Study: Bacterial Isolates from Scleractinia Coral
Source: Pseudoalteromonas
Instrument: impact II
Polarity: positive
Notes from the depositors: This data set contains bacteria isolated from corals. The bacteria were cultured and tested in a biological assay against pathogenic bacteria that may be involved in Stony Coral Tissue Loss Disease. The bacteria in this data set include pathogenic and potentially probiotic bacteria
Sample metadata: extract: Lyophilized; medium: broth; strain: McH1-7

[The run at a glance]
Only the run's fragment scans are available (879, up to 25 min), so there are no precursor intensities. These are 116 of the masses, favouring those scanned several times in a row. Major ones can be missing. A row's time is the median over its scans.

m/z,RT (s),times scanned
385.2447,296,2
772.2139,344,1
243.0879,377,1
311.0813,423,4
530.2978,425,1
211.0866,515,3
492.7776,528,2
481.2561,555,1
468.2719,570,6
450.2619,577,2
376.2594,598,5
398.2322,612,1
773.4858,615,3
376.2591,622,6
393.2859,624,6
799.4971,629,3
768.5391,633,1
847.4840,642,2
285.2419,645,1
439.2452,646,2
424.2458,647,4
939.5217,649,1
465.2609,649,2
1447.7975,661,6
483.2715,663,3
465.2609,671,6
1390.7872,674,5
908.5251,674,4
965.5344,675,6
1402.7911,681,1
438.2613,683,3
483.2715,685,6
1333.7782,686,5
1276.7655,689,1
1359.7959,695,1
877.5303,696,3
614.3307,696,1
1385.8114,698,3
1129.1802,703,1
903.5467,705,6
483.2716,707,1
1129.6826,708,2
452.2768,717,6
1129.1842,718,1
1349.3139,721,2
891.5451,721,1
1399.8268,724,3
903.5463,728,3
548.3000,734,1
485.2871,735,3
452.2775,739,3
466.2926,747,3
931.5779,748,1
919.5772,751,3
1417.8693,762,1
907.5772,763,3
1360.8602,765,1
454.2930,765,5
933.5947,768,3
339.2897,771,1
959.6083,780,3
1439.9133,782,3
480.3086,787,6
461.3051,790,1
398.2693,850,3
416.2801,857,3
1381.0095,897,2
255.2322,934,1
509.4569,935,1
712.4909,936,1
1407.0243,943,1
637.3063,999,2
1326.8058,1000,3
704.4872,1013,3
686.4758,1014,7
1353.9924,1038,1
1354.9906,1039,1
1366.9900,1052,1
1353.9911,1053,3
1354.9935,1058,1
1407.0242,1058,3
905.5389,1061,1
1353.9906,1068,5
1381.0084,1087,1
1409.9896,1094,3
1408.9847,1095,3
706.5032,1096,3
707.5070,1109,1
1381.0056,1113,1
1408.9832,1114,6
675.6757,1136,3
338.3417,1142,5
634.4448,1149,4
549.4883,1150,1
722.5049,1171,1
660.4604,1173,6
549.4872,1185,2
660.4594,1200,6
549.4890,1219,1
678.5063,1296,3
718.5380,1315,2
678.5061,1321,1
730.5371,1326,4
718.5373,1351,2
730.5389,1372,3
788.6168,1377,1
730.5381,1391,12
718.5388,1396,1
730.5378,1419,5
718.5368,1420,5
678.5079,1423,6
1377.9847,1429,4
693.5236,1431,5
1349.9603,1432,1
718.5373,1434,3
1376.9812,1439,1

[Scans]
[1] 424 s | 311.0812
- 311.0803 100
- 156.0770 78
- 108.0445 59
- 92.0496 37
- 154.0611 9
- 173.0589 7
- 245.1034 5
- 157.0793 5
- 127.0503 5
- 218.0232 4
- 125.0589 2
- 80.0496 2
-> Neutral formula C12H14N4O4S ([M+H]+); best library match Sulfadimethoxine, SMILES COc1cc(NS(=O)(=O)c2ccc(N)cc2)nc(OC)n1.
Peak formulas, by exact mass:
  80.0496 = C5H6N+
  92.0496 = C6H6N+
  108.0445 = C6H6NO+
  125.0589 = C7H9O2+
  127.0503 = C5H7N2O2+
  154.0611 = C6H8N3O2+
  156.0770 = C6H10N3O2+
  218.0232 = C6H8N3O4S+
  245.1034 = C12H13N4O2+
  311.0803 = precursor

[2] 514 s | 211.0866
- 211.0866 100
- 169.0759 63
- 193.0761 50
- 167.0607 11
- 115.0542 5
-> [M+H]+ of C13H10N2O, probably 1-acetyl beta carboline, CC(=O)c1nccc2c1[nH]c1ccccc12. Confidence 0.74.
Peak formulas, by exact mass:
  115.0542 = C9H7+
  167.0607 = C11H7N2+
  169.0759 = C11H9N2+
  193.0761 = C13H9N2+
  211.0866 = precursor
Ranked candidates for C13H10N2O [M+H]+:
  1-acetyl beta carboline, CC(=O)c1nccc2c1[nH]c1ccccc12: 0.74
  1-(3H-benzo[e]benzimidazol-2-yl)ethanone, CC(=O)c1nc2c(ccc3ccccc32)[nH]1: 0.05
  something else: 0.21

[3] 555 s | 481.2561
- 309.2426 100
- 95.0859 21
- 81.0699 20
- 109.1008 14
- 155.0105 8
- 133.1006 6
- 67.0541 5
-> Probably LPG 16:2, C22H41O9P, as [M+H]+. Confidence 0.87.
Peak formulas, by exact mass:
  67.0541 = C5H7+
  81.0699 = C6H9+
  95.0859 = C7H11+
  109.1008 = C8H13+
  133.1006 = C10H13+
  155.0105 = C3H8O5P+
  309.2426 = C19H33O3+

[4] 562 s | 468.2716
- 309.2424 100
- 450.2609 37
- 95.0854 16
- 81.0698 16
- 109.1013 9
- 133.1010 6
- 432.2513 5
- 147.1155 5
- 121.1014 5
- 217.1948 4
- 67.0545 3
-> A weak lead: LPE 16:1;O, C21H42NO8P, [M+H]+. Confidence 0.61.
Peak formulas, by exact mass:
  81.0698 = C6H9+
  95.0854 = C7H11+
  109.1013 = C8H13+
  121.1014 = C9H13+
  133.1010 = C10H13+
  217.1948 = C16H25+
  309.2424 = C19H33O3+
  432.2513 = C21H39NO6P+
  450.2609 = C21H41NO7P+

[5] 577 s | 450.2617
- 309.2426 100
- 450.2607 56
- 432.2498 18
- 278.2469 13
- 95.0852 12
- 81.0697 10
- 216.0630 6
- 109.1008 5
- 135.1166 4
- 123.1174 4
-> LPE 16:2, C21H40NO7P, [M+H]+; lysophosphatidylethanolamine by its class-specific fragments.
Peak formulas, by exact mass:
  81.0697 = C6H9+
  95.0852 = C7H11+
  109.1008 = C8H13+
  123.1174 = C9H15+
  216.0630 = C5H15NO6P+
  278.2469 = C18H32NO+
  309.2426 = C19H33O3+
  432.2498 = C21H39NO6P+
  450.2607 = precursor

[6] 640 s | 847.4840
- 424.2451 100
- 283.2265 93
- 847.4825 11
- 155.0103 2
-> A weak lead: LPE 14:1, C19H38NO7P, [2M+H]+. This ion alone may not settle the call. Confidence 0.51.
Peak formulas, by exact mass:
  283.2265 = C17H31O3+
  424.2451 = C19H39NO7P+
  847.4825 = precursor

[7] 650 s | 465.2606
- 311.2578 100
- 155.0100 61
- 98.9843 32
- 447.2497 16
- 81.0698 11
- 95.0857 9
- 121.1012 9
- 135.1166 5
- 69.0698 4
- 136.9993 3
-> A weak lead: LPG 16:1, C22H43O9P, [M+H-H2O]+. Confidence 0.59.
Peak formulas, by exact mass:
  81.0698 = C6H9+
  95.0857 = C7H11+
  98.9843 = H4O4P+
  121.1012 = C9H13+
  155.0100 = C3H8O5P+
  311.2578 = C19H35O3+
  447.2497 = C22H40O7P+

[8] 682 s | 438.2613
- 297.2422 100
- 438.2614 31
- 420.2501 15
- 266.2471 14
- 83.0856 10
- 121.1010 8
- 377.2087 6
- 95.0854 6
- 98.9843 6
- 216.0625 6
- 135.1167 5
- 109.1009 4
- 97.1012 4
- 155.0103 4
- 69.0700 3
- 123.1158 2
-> Level 3: LPE 15:1 | C20H40NO7P | [M+H]+.
Peak formulas, by exact mass:
  83.0856 = C6H11+
  95.0854 = C7H11+
  97.1012 = C7H13+
  98.9843 = H4O4P+
  109.1009 = C8H13+
  121.1010 = C9H13+
  216.0625 = C5H15NO6P+
  266.2471 = C17H32NO+
  297.2422 = C18H33O3+
  377.2087 = C18H34O6P+
  420.2501 = C20H39NO6P+
  438.2614 = precursor

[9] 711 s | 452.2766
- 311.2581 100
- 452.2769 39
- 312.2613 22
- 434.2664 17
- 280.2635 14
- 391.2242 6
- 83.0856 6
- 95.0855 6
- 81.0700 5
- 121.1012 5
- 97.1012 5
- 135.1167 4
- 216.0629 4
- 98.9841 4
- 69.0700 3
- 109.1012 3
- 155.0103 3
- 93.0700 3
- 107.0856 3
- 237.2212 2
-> lysophosphatidylethanolamine; LPE 16:1; C21H42NO7P; [M+H]+. The chain is known only by its carbons and double bonds.
Peak formulas, by exact mass:
  81.0700 = C6H9+
  83.0856 = C6H11+
  95.0855 = C7H11+
  97.1012 = C7H13+
  121.1012 = C9H13+
  216.0629 = C5H15NO6P+
  280.2635 = C18H34NO+
  311.2581 = C19H35O3+
  391.2242 = C19H36O6P+
  434.2664 = C21H41NO6P+
  452.2769 = precursor

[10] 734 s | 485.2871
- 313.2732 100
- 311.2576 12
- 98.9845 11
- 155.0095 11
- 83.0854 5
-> Probably LPG 16:0, C22H45O9P, as [M+H]+. Confidence 0.77.
Peak formulas, by exact mass:
  83.0854 = C6H11+
  98.9845 = H4O4P+
  155.0095 = C3H8O5P+
  311.2576 = C19H35O3+
  313.2732 = C19H37O3+

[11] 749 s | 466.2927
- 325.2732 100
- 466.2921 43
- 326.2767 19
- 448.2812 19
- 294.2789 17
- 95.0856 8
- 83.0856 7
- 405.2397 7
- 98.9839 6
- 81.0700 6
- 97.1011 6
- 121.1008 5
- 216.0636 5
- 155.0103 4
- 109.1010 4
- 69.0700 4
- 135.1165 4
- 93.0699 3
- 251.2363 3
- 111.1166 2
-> LPE 17:1, C22H44NO7P, [M+H]+; lysophosphatidylethanolamine by its class-specific fragments.
Peak formulas, by exact mass:
  81.0700 = C6H9+
  83.0856 = C6H11+
  95.0856 = C7H11+
  97.1011 = C7H13+
  98.9839 = H4O4P+
  121.1008 = C9H13+
  155.0103 = C3H8O5P+
  216.0636 = C5H15NO6P+
  294.2789 = C19H36NO+
  325.2732 = C20H37O3+
  405.2397 = C20H38O6P+
  448.2812 = C22H43NO6P+
  466.2921 = precursor

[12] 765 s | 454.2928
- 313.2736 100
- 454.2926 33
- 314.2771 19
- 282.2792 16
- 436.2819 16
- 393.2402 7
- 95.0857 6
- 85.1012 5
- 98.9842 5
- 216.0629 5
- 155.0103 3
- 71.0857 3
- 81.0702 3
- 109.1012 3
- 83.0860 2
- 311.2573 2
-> lysophosphatidylethanolamine; LPE 16:0; C21H44NO7P; [M+H]+.
Peak formulas, by exact mass:
  85.1012 = C6H13+
  95.0857 = C7H11+
  98.9842 = H4O4P+
  216.0629 = C5H15NO6P+
  282.2792 = C18H36NO+
  313.2736 = C19H37O3+
  393.2402 = C19H38O6P+
  436.2819 = C21H43NO6P+
  454.2926 = precursor

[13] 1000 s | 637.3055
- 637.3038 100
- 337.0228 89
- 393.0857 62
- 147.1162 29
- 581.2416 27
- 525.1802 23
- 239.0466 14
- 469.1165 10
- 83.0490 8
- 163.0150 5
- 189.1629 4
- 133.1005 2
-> [M+H]+ of C33H50O8P2; best candidate, uncertain: CC(C)(C)c1ccc(OP2(=O)OCC3(CO2)COP(=O)(Oc2ccc(C(C)(C)C)cc2C(C)(C)C)OC3)c(C(C)(C)C)c1. Confidence 0.64.
Peak formulas, by exact mass:
  83.0490 = C5H7O+
  147.1162 = C11H15+
  163.0150 = C5H8O4P+
  189.1629 = C14H21+
  239.0466 = C11H12O4P+
  337.0228 = C11H15O8P2+
  393.0857 = C15H23O8P2+
  469.1165 = C21H27O8P2+
  525.1802 = C25H35O8P2+
  581.2416 = C29H43O8P2+
  637.3038 = precursor
Ranked candidates for C33H50O8P2 [M+H]+:
  CC(C)(C)c1ccc(OP2(=O)OCC3(CO2)COP(=O)(Oc2ccc(C(C)(C)C)cc2C(C)(C)C)OC3)c(C(C)(C)C)c1: 0.64
  something else: 0.36

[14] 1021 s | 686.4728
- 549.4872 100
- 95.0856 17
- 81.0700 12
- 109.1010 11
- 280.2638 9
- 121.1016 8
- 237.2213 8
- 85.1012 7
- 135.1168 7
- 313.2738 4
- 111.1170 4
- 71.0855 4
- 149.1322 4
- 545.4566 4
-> Lipid PE 30:0 (C35H70NO8P, [M+Na]+); chains and positions are not fixed. This ion alone may not settle the call. Confidence 0.92.
Peak formulas, by exact mass:
  81.0700 = C6H9+
  85.1012 = C6H13+
  95.0856 = C7H11+
  109.1010 = C8H13+
  111.1170 = C8H15+
  121.1016 = C9H13+
  237.2213 = C16H29O+
  280.2638 = C18H34NO+
  313.2738 = C19H37O3+

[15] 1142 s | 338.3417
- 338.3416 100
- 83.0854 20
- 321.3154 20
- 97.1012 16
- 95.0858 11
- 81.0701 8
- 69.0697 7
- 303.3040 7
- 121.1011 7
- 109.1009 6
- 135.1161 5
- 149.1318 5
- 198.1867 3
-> Tentative: FA 22:1 amide (C22H43NO, [M+H]+). Double-bond position and branching are not determined.
Peak formulas, by exact mass:
  69.0697 = C5H9+
  81.0701 = C6H9+
  83.0854 = C6H11+
  95.0858 = C7H11+
  97.1012 = C7H13+
  109.1009 = C8H13+
  121.1011 = C9H13+
  149.1318 = C11H17+
  303.3040 = C22H39+
  321.3154 = C22H41O+
  338.3416 = precursor

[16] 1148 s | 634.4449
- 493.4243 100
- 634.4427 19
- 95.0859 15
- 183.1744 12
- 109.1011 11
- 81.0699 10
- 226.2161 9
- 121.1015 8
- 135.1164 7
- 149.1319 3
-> PE 28:1, C33H64NO8P, [M+H]+; phosphatidylethanolamine by its class-specific fragments.
Peak formulas, by exact mass:
  81.0699 = C6H9+
  95.0859 = C7H11+
  109.1011 = C8H13+
  121.1015 = C9H13+
  183.1744 = C12H23O+
  226.2161 = C14H28NO+
  493.4243 = C31H57O4+
  634.4427 = precursor

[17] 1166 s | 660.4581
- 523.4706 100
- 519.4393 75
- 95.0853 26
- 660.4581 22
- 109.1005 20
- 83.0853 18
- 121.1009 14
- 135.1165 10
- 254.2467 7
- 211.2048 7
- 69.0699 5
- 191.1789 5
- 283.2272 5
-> Fragments are those of a phosphatidylethanolamine. Mass fits PE 30:2, C35H66NO8P, as [M+H]+.
Peak formulas, by exact mass:
  69.0699 = C5H9+
  83.0853 = C6H11+
  95.0853 = C7H11+
  109.1005 = C8H13+
  121.1009 = C9H13+
  191.1789 = C14H23+
  211.2048 = C14H27O+
  254.2467 = C16H32NO+
  283.2272 = C17H31O3+
  519.4393 = C33H59O4+
  523.4706 = C33H63O4+
  660.4581 = precursor

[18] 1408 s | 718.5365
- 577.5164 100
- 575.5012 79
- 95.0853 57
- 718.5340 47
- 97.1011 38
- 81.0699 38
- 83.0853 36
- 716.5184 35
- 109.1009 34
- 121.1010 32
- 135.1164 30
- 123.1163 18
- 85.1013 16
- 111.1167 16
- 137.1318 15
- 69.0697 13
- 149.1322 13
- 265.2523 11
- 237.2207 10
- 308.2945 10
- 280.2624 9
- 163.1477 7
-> [M+H]+ of PE 34:1, C39H76NO8P (rule-based lipid annotation). Only the total of carbons and double bonds is known.
Peak formulas, by exact mass:
  69.0697 = C5H9+
  81.0699 = C6H9+
  83.0853 = C6H11+
  85.1013 = C6H13+
  95.0853 = C7H11+
  97.1011 = C7H13+
  109.1009 = C8H13+
  111.1167 = C8H15+
  121.1010 = C9H13+
  123.1163 = C9H15+
  137.1318 = C10H17+
  149.1322 = C11H17+
  163.1477 = C12H19+
  237.2207 = C16H29O+
  265.2523 = C18H33O+
  280.2624 = C18H34NO+
  308.2945 = C20H38NO+
  575.5012 = C37H67O4+
  718.5340 = precursor

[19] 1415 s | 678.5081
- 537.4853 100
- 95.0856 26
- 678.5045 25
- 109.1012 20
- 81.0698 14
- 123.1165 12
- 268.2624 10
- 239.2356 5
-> PE 31:0, C36H72NO8P, [M+H]+; phosphatidylethanolamine by its class-specific fragments.
Peak formulas, by exact mass:
  81.0698 = C6H9+
  95.0856 = C7H11+
  109.1012 = C8H13+
  123.1165 = C9H15+
  268.2624 = C17H34NO+
  678.5045 = precursor

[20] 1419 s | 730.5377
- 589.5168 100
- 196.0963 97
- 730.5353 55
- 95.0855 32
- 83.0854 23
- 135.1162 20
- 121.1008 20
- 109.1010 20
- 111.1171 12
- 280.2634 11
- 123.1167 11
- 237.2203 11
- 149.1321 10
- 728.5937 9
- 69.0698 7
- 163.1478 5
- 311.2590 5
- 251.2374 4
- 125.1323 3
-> Fragments are those of a phosphatidylethanolamine. Mass fits PE 35:2, C40H76NO8P, as [M+H]+.
Peak formulas, by exact mass:
  69.0698 = C5H9+
  83.0854 = C6H11+
  95.0855 = C7H11+
  109.1010 = C8H13+
  111.1171 = C8H15+
  121.1008 = C9H13+
  123.1167 = C9H15+
  149.1321 = C11H17+
  163.1478 = C12H19+
  196.0963 = C10H14NO3+
  237.2203 = C16H29O+
  280.2634 = C18H34NO+
  589.5168 = C38H69O4+
  730.5353 = precursor

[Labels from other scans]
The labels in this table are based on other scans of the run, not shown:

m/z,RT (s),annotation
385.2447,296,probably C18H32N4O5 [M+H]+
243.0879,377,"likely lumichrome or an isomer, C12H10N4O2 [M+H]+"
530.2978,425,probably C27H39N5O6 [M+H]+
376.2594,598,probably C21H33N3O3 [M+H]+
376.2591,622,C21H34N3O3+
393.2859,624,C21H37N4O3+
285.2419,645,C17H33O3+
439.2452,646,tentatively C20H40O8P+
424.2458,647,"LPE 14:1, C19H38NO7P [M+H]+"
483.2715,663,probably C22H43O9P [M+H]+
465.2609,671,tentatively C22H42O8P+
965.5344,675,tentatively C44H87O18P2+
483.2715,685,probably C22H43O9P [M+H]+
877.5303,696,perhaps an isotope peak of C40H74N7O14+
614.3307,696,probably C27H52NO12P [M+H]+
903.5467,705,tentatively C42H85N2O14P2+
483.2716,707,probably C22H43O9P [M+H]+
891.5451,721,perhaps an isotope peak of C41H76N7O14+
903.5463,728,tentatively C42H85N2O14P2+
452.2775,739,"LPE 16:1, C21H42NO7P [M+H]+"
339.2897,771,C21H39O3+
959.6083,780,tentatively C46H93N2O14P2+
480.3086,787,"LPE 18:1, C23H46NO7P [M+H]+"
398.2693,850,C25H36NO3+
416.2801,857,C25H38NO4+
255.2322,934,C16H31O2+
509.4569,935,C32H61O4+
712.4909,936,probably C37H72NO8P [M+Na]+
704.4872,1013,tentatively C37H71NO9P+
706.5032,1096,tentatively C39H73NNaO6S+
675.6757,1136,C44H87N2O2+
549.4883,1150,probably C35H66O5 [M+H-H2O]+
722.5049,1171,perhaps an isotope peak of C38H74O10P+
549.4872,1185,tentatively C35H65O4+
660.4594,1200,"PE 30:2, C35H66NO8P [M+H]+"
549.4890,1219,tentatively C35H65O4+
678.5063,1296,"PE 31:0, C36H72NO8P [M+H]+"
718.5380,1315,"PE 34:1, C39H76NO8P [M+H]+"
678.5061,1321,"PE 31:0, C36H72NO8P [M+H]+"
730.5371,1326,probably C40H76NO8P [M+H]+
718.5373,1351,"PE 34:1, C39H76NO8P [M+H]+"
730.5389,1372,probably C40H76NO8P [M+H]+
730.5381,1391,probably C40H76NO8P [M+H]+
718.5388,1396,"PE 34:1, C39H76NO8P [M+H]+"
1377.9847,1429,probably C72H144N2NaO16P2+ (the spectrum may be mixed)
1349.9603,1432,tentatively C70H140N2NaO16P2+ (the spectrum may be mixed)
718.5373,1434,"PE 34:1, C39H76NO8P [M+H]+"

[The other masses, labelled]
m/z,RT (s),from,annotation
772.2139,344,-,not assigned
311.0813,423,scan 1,"putatively Sulfadimethoxine, C12H14N4O4S [M+H]+, often an added standard"
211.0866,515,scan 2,"likely 1-acetyl beta carboline, C13H10N2O [M+H]+"
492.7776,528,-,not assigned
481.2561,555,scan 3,"likely LPG 16:2, C22H41O9P [M+H]+"
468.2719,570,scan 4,"tentatively LPE 16:1;O, C21H42NO8P [M+H]+"
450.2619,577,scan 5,"LPE 16:2, C21H40NO7P [M+H]+"
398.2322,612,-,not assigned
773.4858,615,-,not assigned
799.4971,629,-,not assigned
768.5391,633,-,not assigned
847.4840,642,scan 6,"tentatively LPE 14:1, C19H38NO7P [2M+H]+"
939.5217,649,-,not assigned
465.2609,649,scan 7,"tentatively LPG 16:1, C22H43O9P [M+H-H2O]+"
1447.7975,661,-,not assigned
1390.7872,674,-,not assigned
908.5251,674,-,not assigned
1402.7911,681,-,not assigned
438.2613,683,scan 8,"LPE 15:1, C20H40NO7P [M+H]+"
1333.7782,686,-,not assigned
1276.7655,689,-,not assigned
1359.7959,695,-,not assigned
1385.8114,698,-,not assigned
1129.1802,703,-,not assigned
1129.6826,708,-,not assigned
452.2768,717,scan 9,"LPE 16:1, C21H42NO7P [M+H]+"
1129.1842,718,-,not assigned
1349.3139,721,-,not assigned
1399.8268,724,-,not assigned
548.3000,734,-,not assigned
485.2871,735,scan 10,"likely LPG 16:0, C22H45O9P [M+H]+"
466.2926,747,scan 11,"LPE 17:1, C22H44NO7P [M+H]+"
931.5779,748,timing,probably [2M+H]+ of the molecule that gives 466.2926 (LPE 17:1)
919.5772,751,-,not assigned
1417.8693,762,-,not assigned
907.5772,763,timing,probably [2M+H]+ of the molecule that gives 454.2930 (LPE 16:0)
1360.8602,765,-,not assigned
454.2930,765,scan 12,"LPE 16:0, C21H44NO7P [M+H]+"
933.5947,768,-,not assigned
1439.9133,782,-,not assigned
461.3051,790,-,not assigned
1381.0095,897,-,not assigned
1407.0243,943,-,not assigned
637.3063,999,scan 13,"tentatively CC(C)(C)c1ccc(OP2(=O)OCC3(CO2)COP(=O)(Oc2ccc(C(C)(C)C)cc2C(C)(C)C)OC3)c(C(C)(C)C)c1, C33H50O8P2 [M+H]+, usually a lab contaminant"
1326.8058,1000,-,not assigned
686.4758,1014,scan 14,"likely PE 30:0, C35H70NO8P [M+Na]+"
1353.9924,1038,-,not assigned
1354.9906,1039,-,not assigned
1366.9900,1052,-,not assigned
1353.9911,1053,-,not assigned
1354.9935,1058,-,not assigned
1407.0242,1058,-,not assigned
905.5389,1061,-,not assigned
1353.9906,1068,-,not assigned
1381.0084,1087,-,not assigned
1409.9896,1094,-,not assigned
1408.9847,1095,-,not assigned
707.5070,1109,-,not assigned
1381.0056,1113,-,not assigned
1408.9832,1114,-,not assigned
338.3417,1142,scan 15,"tentatively FA 22:1 amide or an isomer, C22H43NO [M+H]+, usually a lab contaminant"
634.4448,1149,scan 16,"PE 28:1, C33H64NO8P [M+H]+"
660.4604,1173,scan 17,"PE 30:2, C35H66NO8P [M+H]+"
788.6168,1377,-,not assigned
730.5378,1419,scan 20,"PE 35:2, C40H76NO8P [M+H]+"
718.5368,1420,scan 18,"PE 34:1, C39H76NO8P [M+H]+"
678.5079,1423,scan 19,"PE 31:0, C36H72NO8P [M+H]+"
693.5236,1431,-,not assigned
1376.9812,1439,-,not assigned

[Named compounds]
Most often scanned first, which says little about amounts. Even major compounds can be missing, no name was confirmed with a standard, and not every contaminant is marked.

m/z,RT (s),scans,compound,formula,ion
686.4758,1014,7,likely PE 30:0,C35H70NO8P,[M+Na]+
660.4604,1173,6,PE 30:2,C35H66NO8P,[M+H]+
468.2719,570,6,tentatively LPE 16:1;O,C21H42NO8P,[M+H]+
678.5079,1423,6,PE 31:0,C36H72NO8P,[M+H]+
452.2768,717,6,LPE 16:1,C21H42NO7P,[M+H]+
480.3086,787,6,LPE 18:1,C23H46NO7P,[M+H]+
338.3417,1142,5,"tentatively FA 22:1 amide or an isomer, usually a lab contaminant",C22H43NO,[M+H]+
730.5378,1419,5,PE 35:2,C40H76NO8P,[M+H]+
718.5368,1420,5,PE 34:1,C39H76NO8P,[M+H]+
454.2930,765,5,LPE 16:0,C21H44NO7P,[M+H]+
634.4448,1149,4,PE 28:1,C33H64NO8P,[M+H]+
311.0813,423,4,"putatively Sulfadimethoxine, often an added standard",C12H14N4O4S,[M+H]+
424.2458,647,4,LPE 14:1,C19H38NO7P,[M+H]+
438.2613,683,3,LPE 15:1,C20H40NO7P,[M+H]+
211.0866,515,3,likely 1-acetyl beta carboline,C13H10N2O,[M+H]+
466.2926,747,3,LPE 17:1,C22H44NO7P,[M+H]+
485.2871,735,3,likely LPG 16:0,C22H45O9P,[M+H]+
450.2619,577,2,LPE 16:2,C21H40NO7P,[M+H]+
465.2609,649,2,tentatively LPG 16:1,C22H43O9P,[M+H-H2O]+
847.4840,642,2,tentatively LPE 14:1,C19H38NO7P,[2M+H]+
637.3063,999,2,"tentatively CC(C)(C)c1ccc(OP2(=O)OCC3(CO2)COP(=O)(Oc2ccc(C(C)(C)C)cc2C(C)(C)C)OC3)c(C(C)(C)C)c1, usually a lab contaminant",C33H50O8P2,[M+H]+
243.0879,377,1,likely lumichrome or an isomer,C12H10N4O2,[M+H]+
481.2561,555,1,likely LPG 16:2,C22H41O9P,[M+H]+